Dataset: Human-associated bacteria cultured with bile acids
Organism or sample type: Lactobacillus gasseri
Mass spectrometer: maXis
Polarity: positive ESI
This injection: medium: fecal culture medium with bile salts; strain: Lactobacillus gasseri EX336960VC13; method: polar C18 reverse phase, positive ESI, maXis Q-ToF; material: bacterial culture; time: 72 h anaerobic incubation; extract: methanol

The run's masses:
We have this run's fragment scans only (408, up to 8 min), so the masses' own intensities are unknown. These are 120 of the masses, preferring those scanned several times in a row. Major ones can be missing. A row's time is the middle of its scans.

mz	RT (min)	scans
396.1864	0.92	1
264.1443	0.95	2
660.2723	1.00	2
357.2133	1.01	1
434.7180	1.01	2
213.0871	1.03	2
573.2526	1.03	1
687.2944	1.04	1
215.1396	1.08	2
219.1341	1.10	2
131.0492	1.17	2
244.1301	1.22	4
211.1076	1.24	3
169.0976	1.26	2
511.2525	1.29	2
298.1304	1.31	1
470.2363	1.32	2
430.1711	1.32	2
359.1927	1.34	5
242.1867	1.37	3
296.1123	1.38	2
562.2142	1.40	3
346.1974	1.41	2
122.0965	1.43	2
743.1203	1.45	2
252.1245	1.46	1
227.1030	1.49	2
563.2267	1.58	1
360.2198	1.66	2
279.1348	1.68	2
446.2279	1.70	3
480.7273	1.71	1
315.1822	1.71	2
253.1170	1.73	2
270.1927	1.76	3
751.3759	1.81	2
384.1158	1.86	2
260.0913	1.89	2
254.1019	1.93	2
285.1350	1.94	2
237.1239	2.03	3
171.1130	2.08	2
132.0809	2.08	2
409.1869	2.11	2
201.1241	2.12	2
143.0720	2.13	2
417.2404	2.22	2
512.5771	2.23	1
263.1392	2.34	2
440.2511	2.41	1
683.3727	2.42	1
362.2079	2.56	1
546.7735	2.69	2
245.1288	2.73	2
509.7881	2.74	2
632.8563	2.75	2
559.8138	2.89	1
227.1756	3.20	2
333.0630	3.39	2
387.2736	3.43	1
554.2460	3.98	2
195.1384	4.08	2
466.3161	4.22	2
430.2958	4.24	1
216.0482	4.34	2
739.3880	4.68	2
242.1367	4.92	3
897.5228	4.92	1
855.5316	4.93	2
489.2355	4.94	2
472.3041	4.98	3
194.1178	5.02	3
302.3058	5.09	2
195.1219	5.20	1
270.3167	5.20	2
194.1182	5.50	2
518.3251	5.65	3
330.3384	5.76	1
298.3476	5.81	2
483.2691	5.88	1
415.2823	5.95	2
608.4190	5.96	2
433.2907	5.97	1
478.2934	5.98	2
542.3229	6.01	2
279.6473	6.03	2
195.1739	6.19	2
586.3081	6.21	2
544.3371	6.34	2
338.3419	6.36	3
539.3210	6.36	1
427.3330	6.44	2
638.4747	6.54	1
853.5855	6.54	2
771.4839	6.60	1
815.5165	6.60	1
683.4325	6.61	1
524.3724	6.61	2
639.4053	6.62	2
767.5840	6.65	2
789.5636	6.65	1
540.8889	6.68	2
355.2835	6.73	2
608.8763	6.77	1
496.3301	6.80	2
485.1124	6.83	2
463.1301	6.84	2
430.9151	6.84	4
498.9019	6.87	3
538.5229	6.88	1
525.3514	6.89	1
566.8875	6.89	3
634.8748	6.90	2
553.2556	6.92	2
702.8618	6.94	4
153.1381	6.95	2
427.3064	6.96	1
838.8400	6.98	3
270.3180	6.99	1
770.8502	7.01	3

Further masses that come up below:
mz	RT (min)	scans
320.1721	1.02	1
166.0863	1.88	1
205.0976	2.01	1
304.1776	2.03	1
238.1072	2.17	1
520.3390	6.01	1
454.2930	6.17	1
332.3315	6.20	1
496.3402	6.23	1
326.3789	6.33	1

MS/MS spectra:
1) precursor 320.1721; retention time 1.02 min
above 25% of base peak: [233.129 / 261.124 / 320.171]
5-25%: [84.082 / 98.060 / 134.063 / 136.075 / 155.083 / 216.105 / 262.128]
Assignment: Tentatively N=C(N)NCCCC1NC(=O)C(Cc2ccc(O)cc2)NC1=O or a related isomer (C15H21N5O3, [M+H]+).
Fragment ions:
  84.082: C5H10N+
  98.060: C5H8NO+
  136.075: C8H10NO+ loss of C7H12N4O2
  233.129: C13H17N2O2+ loss of C2H5N3O
  261.124: C14H17N2O3+ loss of CH5N3
  320.171: precursor

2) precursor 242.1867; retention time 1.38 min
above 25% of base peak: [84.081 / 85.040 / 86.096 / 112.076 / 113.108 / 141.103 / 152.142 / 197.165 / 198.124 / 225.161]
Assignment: C12H24N3O2+; most likely C12H23N3O2 as [M+H]+. No structure assigned. Class: Carboxylic acids and derivatives.
Fragment ions:
  84.081: C5H10N+ loss of C7H14N2O2
  85.040: C3H5N2O+ loss of C9H19NO
  86.096: C5H12N+ loss of C7H12N2O2
  112.076: C6H10NO+ loss of C6H14N2O
  113.108: C6H13N2+ loss of C6H11NO2
  141.103: C7H13N2O+ loss of C5H11NO
  197.165: C11H21N2O+ loss of CH3NO
  198.124: C9H16N3O2+ loss of C3H8
  225.161: C12H21N2O2+ loss of NH3
Ranked candidates for C12H23N3O2 [M+H]+:
  3-(4-aminobutyl)-6-(2-methylpropyl)piperazine-2,5-dione, CC(C)CC1NC(=O)C(CCCCN)NC1=O, p=27%
  3-(4-aminobutyl)-6-[(2S)-butan-2-yl]piperazine-2,5-dione, CCC(C)C1NC(=O)C(CCCCN)NC1=O (in silico), p=8%
  something else, p=65%

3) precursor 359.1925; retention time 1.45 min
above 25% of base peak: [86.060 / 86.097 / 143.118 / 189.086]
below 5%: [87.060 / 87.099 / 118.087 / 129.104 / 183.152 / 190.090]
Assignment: C15H27N4O6+; most likely C15H26N4O6 as [M+H]+. No structure assigned. Class: Carboxylic acids and derivatives.
Fragment ions:
  86.060: C4H8NO+
  86.097: C5H12N+
  143.118: C7H15N2O+
  189.086: C7H13N2O4+ loss of C8H14N2O2
Ranked candidates for C15H26N4O6 [M+H]+:
  CC(C)CC(NC(=O)CN)C(=O)N1CC(O)CC1C(=O)NCC(=O)O (in silico), p=10%
  CCC(C)C(NC(=O)CN)C(=O)N1CC(O)CC1C(=O)NCC(=O)O (in silico), p=4%
  something else, p=86%

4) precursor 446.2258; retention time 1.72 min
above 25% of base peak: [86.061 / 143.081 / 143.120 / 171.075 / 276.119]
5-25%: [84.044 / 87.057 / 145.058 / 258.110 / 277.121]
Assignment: C18H32N5O8+; most likely C18H31N5O8 as [M+H]+. No structure assigned.
Fragment ions:
  84.044: C4H6NO+
  86.061: C4H8NO+
  143.081: C6H11N2O2+
  171.075: C5H9N5O2+•
  258.110: C12H18O6+•
  276.119: C10H18N3O6+ loss of C8H14N2O2
Ranked candidates for C18H31N5O8 [M+H]+:
  CC(C)CC(NC(=O)CN)C(=O)N1CC(O)CC1C(=O)NCC(=O)NC(CO)C(=O)O (in silico), p=7%
  CCC(C)C(NC(=O)CN)C(=O)N1CC(O)CC1C(=O)NCC(=O)NC(CO)C(=O)O (in silico), p=4%
  something else, p=89%

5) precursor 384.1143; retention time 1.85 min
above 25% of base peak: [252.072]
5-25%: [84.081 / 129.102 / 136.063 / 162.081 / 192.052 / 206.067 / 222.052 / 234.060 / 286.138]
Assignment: Likely S-N6-succinyladenosine, O=C(O)CC(Nc1ncnc2c1ncn2C1OC(CO)C(O)C1O)C(=O)O or a close isomer (C14H17N5O8, [M+H]+).
Fragment ions:
  84.081: C5H10N+
  129.102: C6H13N2O+
  136.063: C5H6N5+
  192.052: C7H6N5O2+ loss of C7H12O6
  222.052: C9H8N3O4+ loss of C5H10N2O4
  234.060: C8H12NO7+ loss of C6H6N4O
  252.072: C8H14NO8+ loss of C6H4N4
Ranked candidates for C14H17N5O8 [M+H]+:
  S-N6-succinyladenosine, O=C(O)CC(Nc1ncnc2c1ncn2C1OC(CO)C(O)C1O)C(=O)O, p=47%
  something else, p=53%

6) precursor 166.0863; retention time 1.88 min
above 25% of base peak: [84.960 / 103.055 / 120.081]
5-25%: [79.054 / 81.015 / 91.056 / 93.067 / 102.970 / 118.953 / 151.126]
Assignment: [M+H]+ of C9H11NO2; best candidate, uncertain: Phenylalanine, NC(Cc1ccccc1)C(=O)O.
Fragment ions:
  79.054: C6H7+ loss of C3H5NO2
  103.055: C8H7+ loss of CH5NO2
  120.081: C8H10N+ loss of CH2O2
Ranked candidates for C9H11NO2 [M+H]+:
  Phenylalanine, NC(Cc1ccccc1)C(=O)O, p=56%
  something else, p=44%

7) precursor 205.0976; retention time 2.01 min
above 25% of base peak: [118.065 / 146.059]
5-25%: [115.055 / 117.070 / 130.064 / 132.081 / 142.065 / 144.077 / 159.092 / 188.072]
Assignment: C11H12N2O2, seen as [M+H]+. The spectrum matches Tryptophan, NC(Cc1c[nH]c2ccccc12)C(=O)O (MSI level 2). (Organoheterocyclic compounds > Indoles and derivatives).
Fragment ions:
  115.055: C9H7+ loss of C2H6N2O2
  117.070: C9H9+ loss of C2H4N2O2
  118.065: C8H8N+ (piece *c1c[nH]c2ccccc12)
  132.081: C9H10N+ (piece *Cc1c[nH]c2ccccc12)
  142.065: C10H8N+ loss of CH5NO2
  146.059: C9H8NO+ loss of C2H5NO
  159.092: C10H11N2+ tryptophan immonium
  188.072: C11H10NO2+ loss of NH3

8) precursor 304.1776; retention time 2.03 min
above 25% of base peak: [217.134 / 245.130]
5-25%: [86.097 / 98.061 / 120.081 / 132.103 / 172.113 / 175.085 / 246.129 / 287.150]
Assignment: Likely N=C(N)NCCCC1NC(=O)C(Cc2ccccc2)NC1=O or a close isomer (C15H21N5O2, [M+H]+). Class: Carboxylic acids and derivatives.
Fragment ions:
  86.097: C5H12N+
  98.061: C5H8NO+
  120.081: C8H10N+ loss of C7H12N4O2
  172.113: C12H14N+ loss of C3H8N4O2
  217.134: C13H17N2O+ loss of C2H5N3O
  245.130: C14H17N2O2+ loss of CH5N3
  287.150: C15H19N4O2+ loss of NH3

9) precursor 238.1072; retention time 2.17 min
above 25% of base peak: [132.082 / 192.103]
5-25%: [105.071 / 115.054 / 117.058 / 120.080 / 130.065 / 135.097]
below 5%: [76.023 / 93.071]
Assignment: Tentatively 2-[(2-methoxyacetyl)amino]-3-phenylpropanoic acid, COCC(=O)NC(Cc1ccccc1)C(=O)O or a related isomer (C12H15NO4, [M+H]+). Class: Carboxylic acids and derivatives.
Fragment ions:
  93.071: C7H9+ loss of C5H7NO4
  105.071: C8H9+ loss of C4H7NO4
  115.054: C9H7+ loss of C3H9NO4
  120.080: C8H10N+ loss of C4H6O4
  130.065: C9H8N+ loss of C3H8O4
  132.082: C9H10N+ loss of C3H6O4
  192.103: C11H14NO2+ loss of CH2O2
Ranked candidates for C12H15NO4 [M+H]+:
  2-[(2-methoxyacetyl)amino]-3-phenylpropanoic acid, COCC(=O)NC(Cc1ccccc1)C(=O)O, p=34%
  N-lactoyl-phenylalanine, CC(O)C(=O)NC(Cc1ccccc1)C(=O)O, p=5%
  something else, p=61%

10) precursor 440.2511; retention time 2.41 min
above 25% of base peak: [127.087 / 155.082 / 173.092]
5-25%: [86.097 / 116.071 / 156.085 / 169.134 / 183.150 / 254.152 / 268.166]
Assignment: Tentatively CC(C)CC(NC(=O)C1CCCN1C(=O)CN)C(=O)NCC(=O)N1CCCC1C(=O)O or a related isomer (C20H33N5O6, [M+H]+). Class: Polypeptides.
Fragment ions:
  86.097: C5H12N+
  116.071: C5H10NO2+
  127.087: C6H11N2O+
  155.082: C7H11N2O2+
  169.134: C9H17N2O+
  173.092: C7H13N2O3+
  183.150: C10H19N2O+
  254.152: C14H22O4+•
  268.166: C13H22N3O3+ loss of C7H12N2O3
Ranked candidates for C20H33N5O6 [M+H]+:
  CC(C)CC(NC(=O)C1CCCN1C(=O)CN)C(=O)NCC(=O)N1CCCC1C(=O)O, p=39%
  CCC(C)C(NC(=O)C1CCCN1C(=O)CN)C(=O)NCC(=O)N1CCCC1C(=O)O, p=15%
  something else, p=46%

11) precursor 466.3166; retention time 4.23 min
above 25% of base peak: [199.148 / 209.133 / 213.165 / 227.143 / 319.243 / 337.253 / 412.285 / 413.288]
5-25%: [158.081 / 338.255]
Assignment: [M+H]+ of glycocholic acid (C26H43NO6); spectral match. CC(CCC(=O)NCC(=O)O)C1CCC2C3C(O)CC4CC(O)CCC4(C)C3CC(O)C12C. (Lipids and lipid-like molecules > Steroids and steroid derivatives).
Fragment ions:
  158.081: C7H12NO3+ (piece *C(C)CCC(=O)NCC(=O)O)
  199.148: C15H19+
  209.133: C16H17+
  213.165: C16H21+
  227.143: C16H19O+
  319.243: C24H31+
  337.253: C24H33O+
  412.285: C26H38NO3+ loss of 3 H2O

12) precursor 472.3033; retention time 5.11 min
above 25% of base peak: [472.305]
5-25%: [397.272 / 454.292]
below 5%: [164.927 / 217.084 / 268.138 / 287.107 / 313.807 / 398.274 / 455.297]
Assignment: Likely glycodeoxycholic acid, CC(CCC(=O)NCC(=O)O)C1CCC2C3CCC4CC(O)CCC4(C)C3CC(O)C12C or a close isomer (C26H43NO5, [M+Na]+).

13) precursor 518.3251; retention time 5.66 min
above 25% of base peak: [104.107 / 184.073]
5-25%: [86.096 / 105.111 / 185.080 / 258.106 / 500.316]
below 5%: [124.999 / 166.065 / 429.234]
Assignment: lysophosphatidylcholine; LPC 18:3; C26H48NO7P; [M+H]+.
Fragment ions:
  86.096: C5H12N+
  104.107: C5H14NO+
  124.999: C2H6O4P+
  166.065: C12H8N+
  184.073: C5H15NO4P+
  500.316: C26H47NO6P+ loss of H2O

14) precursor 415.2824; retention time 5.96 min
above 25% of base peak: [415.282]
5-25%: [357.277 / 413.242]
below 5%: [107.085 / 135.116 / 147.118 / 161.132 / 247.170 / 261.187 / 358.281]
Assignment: ChenoDeoxyCholic acid, CC(CCC(=O)O)C1CCC2C3C(O)CC4CC(O)CCC4(C)C3CCC12C or a close isomer (C24H40O4, [M+Na]+). Class: Steroids and steroid derivatives.
Fragment ions:
  107.085: C8H11+
  135.116: C10H15+
  147.118: C11H15+
  247.170: C16H23O2+ loss of C8H17NaO2
  357.277: C22H38NaO2+ loss of C2H2O2
  415.282: precursor

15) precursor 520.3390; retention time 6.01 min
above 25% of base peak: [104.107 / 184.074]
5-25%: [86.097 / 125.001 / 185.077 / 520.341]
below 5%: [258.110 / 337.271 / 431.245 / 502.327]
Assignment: Level 3: LPC 18:2 | C26H50NO7P | [M+H]+.
Fragment ions:
  86.097: C5H12N+
  104.107: C5H14NO+
  125.001: C2H6O4P+
  184.074: C5H15NO4P+
  520.341: precursor

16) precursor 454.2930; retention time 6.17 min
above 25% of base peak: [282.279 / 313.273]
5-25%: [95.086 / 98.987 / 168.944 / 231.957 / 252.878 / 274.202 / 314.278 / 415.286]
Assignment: Level 3: LPE 16:0 | C21H44NO7P | [M+H]+. The spectrum gives chain length, not branching or attachment site.
Fragment ions:
  95.086: C7H11+
  274.202: C14H28NO4+ loss of C7H17O3P
  282.279: C18H36NO+ loss of C3H9O6P
  313.273: C19H37O3+ loss of C2H8NO4P

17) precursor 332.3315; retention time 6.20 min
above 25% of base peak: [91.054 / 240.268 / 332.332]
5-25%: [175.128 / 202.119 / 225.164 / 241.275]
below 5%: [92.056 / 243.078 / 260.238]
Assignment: Tentatively Benzyl-dimethyl-tetradecylammonium, CCCCCCCCCCCCCC[N+](C)(C)Cc1ccccc1 or a related isomer (C23H42N, [M]+). Class: Benzene and substituted derivatives. This scan alone may not settle the call.
Fragment ions:
  91.054: C7H7+
  240.268: C16H34N+ loss of C7H8
  260.238: C18H30N+ loss of C5H12
  332.332: precursor

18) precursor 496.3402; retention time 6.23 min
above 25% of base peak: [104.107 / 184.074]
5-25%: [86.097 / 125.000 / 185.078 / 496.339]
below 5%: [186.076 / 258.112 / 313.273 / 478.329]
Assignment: Fragments are those of a lysophosphatidylcholine. Mass fits LPC 16:0, C24H50NO7P, as [M+H]+.
Fragment ions:
  86.097: C5H12N+
  104.107: C5H14NO+
  125.000: C2H6O4P+
  184.074: C5H15NO4P+
  313.273: C19H37O3+ loss of C5H14NO4P
  478.329: C24H49NO6P+ loss of H2O
  496.339: precursor

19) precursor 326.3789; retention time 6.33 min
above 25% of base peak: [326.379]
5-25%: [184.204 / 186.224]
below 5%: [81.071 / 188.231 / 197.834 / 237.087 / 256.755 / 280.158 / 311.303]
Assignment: Tentatively Didecyl-dimethylammonium, CCCCCCCCCC[N+](C)(C)CCCCCCCCCC or a related isomer (C22H48N, [M]+).

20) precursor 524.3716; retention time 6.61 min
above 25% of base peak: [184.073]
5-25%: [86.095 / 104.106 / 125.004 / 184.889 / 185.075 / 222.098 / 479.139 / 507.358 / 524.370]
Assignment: [M+H]+ of LPC 18:0, C26H54NO7P (rule-based lipid annotation). The spectrum gives chain length, not branching or attachment site.
Fragment ions:
  184.073: C5H15NO4P+
  524.370: precursor

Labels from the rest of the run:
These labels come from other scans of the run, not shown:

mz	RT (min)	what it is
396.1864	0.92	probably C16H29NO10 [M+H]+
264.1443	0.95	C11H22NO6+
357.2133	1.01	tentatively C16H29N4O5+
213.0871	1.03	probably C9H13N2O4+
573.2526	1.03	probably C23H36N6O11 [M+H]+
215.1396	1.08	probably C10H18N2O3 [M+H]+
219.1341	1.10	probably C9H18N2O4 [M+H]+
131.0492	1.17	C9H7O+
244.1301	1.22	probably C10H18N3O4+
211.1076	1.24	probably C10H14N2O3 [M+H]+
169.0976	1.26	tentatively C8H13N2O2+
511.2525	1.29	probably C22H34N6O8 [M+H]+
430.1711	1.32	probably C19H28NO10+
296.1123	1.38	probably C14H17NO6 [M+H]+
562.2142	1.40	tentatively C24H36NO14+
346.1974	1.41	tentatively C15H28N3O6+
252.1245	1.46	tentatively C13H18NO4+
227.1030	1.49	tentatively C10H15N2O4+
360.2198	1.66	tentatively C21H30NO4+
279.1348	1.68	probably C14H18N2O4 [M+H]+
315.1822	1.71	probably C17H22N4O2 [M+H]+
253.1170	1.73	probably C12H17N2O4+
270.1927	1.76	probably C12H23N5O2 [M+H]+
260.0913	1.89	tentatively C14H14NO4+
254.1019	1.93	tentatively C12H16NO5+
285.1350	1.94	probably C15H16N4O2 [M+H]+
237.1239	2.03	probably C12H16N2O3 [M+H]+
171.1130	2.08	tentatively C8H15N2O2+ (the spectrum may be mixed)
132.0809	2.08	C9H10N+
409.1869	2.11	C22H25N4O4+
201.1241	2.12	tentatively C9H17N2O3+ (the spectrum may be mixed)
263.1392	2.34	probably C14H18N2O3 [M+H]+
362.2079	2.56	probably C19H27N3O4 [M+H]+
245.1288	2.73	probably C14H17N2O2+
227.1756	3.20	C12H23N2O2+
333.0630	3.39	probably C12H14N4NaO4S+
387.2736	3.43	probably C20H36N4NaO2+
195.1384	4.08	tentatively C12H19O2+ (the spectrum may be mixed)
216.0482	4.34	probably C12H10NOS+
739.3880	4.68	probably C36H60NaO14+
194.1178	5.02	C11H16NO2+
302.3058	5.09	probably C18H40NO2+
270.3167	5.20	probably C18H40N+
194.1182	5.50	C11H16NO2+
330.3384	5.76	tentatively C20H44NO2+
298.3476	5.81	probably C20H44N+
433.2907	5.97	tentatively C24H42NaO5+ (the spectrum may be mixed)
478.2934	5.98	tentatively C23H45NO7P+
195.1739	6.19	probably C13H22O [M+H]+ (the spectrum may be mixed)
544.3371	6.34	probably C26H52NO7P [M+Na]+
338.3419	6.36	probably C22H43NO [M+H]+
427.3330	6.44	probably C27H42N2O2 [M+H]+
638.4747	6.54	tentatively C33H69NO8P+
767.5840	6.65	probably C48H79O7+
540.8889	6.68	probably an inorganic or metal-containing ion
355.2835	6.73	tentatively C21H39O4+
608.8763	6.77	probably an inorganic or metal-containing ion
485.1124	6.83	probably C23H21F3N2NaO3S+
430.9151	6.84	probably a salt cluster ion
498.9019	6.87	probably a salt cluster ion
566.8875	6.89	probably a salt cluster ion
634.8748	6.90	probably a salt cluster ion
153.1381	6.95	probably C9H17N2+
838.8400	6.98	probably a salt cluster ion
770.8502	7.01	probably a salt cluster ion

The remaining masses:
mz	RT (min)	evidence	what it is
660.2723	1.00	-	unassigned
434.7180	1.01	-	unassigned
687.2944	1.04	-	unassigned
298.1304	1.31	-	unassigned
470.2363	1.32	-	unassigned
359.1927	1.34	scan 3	probably C15H26N4O6 [M+H]+
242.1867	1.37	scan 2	probably C12H23N3O2 [M+H]+
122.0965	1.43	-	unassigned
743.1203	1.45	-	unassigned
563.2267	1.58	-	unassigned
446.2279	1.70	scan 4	probably C18H31N5O8 [M+H]+
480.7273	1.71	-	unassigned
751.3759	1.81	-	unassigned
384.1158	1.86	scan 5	likely S-N6-succinyladenosine or an isomer, C14H17N5O8 [M+H]+
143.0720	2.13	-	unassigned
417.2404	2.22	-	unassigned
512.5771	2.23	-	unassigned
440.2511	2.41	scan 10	tentatively CC(C)CC(NC(=O)C1CCCN1C(=O)CN)C(=O)NCC(=O)N1CCCC1C(=O)O or an isomer, C20H33N5O6 [M+H]+
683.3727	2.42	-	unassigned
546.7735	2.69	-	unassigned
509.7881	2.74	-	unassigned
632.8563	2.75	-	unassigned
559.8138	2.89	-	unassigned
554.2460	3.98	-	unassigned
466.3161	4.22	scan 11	putatively glycocholic acid, C26H43NO6 [M+H]+
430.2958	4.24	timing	probably [M+H-2H2O]+ of the molecule that gives 466.3161 (putatively glycocholic acid)
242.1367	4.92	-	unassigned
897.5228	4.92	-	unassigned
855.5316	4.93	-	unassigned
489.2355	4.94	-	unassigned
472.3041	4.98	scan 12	likely glycodeoxycholic acid or an isomer, C26H43NO5 [M+Na]+
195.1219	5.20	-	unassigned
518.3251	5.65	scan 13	LPC 18:3, C26H48NO7P [M+H]+
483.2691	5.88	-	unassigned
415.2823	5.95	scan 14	ChenoDeoxyCholic acid or an isomer, C24H40O4 [M+Na]+
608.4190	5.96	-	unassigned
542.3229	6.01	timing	probably [M+Na]+ of the molecule that gives 520.3390 (LPC 18:2)
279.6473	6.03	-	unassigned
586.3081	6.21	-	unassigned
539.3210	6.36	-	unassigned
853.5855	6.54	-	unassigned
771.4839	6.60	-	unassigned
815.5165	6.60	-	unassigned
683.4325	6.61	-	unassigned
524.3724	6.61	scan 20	LPC 18:0, C26H54NO7P [M+H]+
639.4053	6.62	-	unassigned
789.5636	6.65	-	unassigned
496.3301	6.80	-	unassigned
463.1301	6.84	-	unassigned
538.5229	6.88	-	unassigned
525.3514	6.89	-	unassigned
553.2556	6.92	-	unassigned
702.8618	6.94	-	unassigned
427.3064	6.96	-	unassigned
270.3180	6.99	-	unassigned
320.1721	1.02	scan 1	tentatively N=C(N)NCCCC1NC(=O)C(Cc2ccc(O)cc2)NC1=O or an isomer, C15H21N5O3 [M+H]+
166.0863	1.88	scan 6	tentatively Phenylalanine, C9H11NO2 [M+H]+
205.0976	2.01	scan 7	putatively Tryptophan, C11H12N2O2 [M+H]+
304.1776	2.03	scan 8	likely N=C(N)NCCCC1NC(=O)C(Cc2ccccc2)NC1=O or an isomer, C15H21N5O2 [M+H]+
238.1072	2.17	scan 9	tentatively 2-[(2-methoxyacetyl)amino]-3-phenylpropanoic acid or an isomer, C12H15NO4 [M+H]+
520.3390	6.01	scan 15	LPC 18:2, C26H50NO7P [M+H]+
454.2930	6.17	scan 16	LPE 16:0, C21H44NO7P [M+H]+
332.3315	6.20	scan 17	tentatively Benzyl-dimethyl-tetradecylammonium or an isomer, C23H42N [M]+, usually a lab contaminant
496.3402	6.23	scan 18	LPC 16:0, C24H50NO7P [M+H]+
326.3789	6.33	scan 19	tentatively Didecyl-dimethylammonium or an isomer, C22H48N [M]+, usually a lab contaminant

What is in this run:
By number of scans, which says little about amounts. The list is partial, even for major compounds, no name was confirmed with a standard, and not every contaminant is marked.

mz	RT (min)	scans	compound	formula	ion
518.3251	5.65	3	LPC 18:3	C26H48NO7P	[M+H]+
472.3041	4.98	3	likely glycodeoxycholic acid or an isomer	C26H43NO5	[M+Na]+
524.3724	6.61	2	LPC 18:0	C26H54NO7P	[M+H]+
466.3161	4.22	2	putatively glycocholic acid	C26H43NO6	[M+H]+
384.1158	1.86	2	likely S-N6-succinyladenosine or an isomer	C14H17N5O8	[M+H]+
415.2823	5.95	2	ChenoDeoxyCholic acid or an isomer	C24H40O4	[M+Na]+
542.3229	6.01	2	LPC 18:2	C26H50NO7P	probably [M+Na]+
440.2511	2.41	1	tentatively CC(C)CC(NC(=O)C1CCCN1C(=O)CN)C(=O)NCC(=O)N1CCCC1C(=O)O or an isomer	C20H33N5O6	[M+H]+
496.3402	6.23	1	LPC 16:0	C24H50NO7P	[M+H]+
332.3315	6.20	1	tentatively Benzyl-dimethyl-tetradecylammonium or an isomer, usually a lab contaminant	C23H42N	[M]+
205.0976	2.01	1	putatively Tryptophan	C11H12N2O2	[M+H]+
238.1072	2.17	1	tentatively 2-[(2-methoxyacetyl)amino]-3-phenylpropanoic acid or an isomer	C12H15NO4	[M+H]+
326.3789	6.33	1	tentatively Didecyl-dimethylammonium or an isomer, usually a lab contaminant	C22H48N	[M]+
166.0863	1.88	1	tentatively Phenylalanine	C9H11NO2	[M+H]+
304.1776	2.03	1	likely N=C(N)NCCCC1NC(=O)C(Cc2ccccc2)NC1=O or an isomer	C15H21N5O2	[M+H]+
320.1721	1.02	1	tentatively N=C(N)NCCCC1NC(=O)C(Cc2ccc(O)cc2)NC1=O or an isomer	C15H21N5O3	[M+H]+
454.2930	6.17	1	LPE 16:0	C21H44NO7P	[M+H]+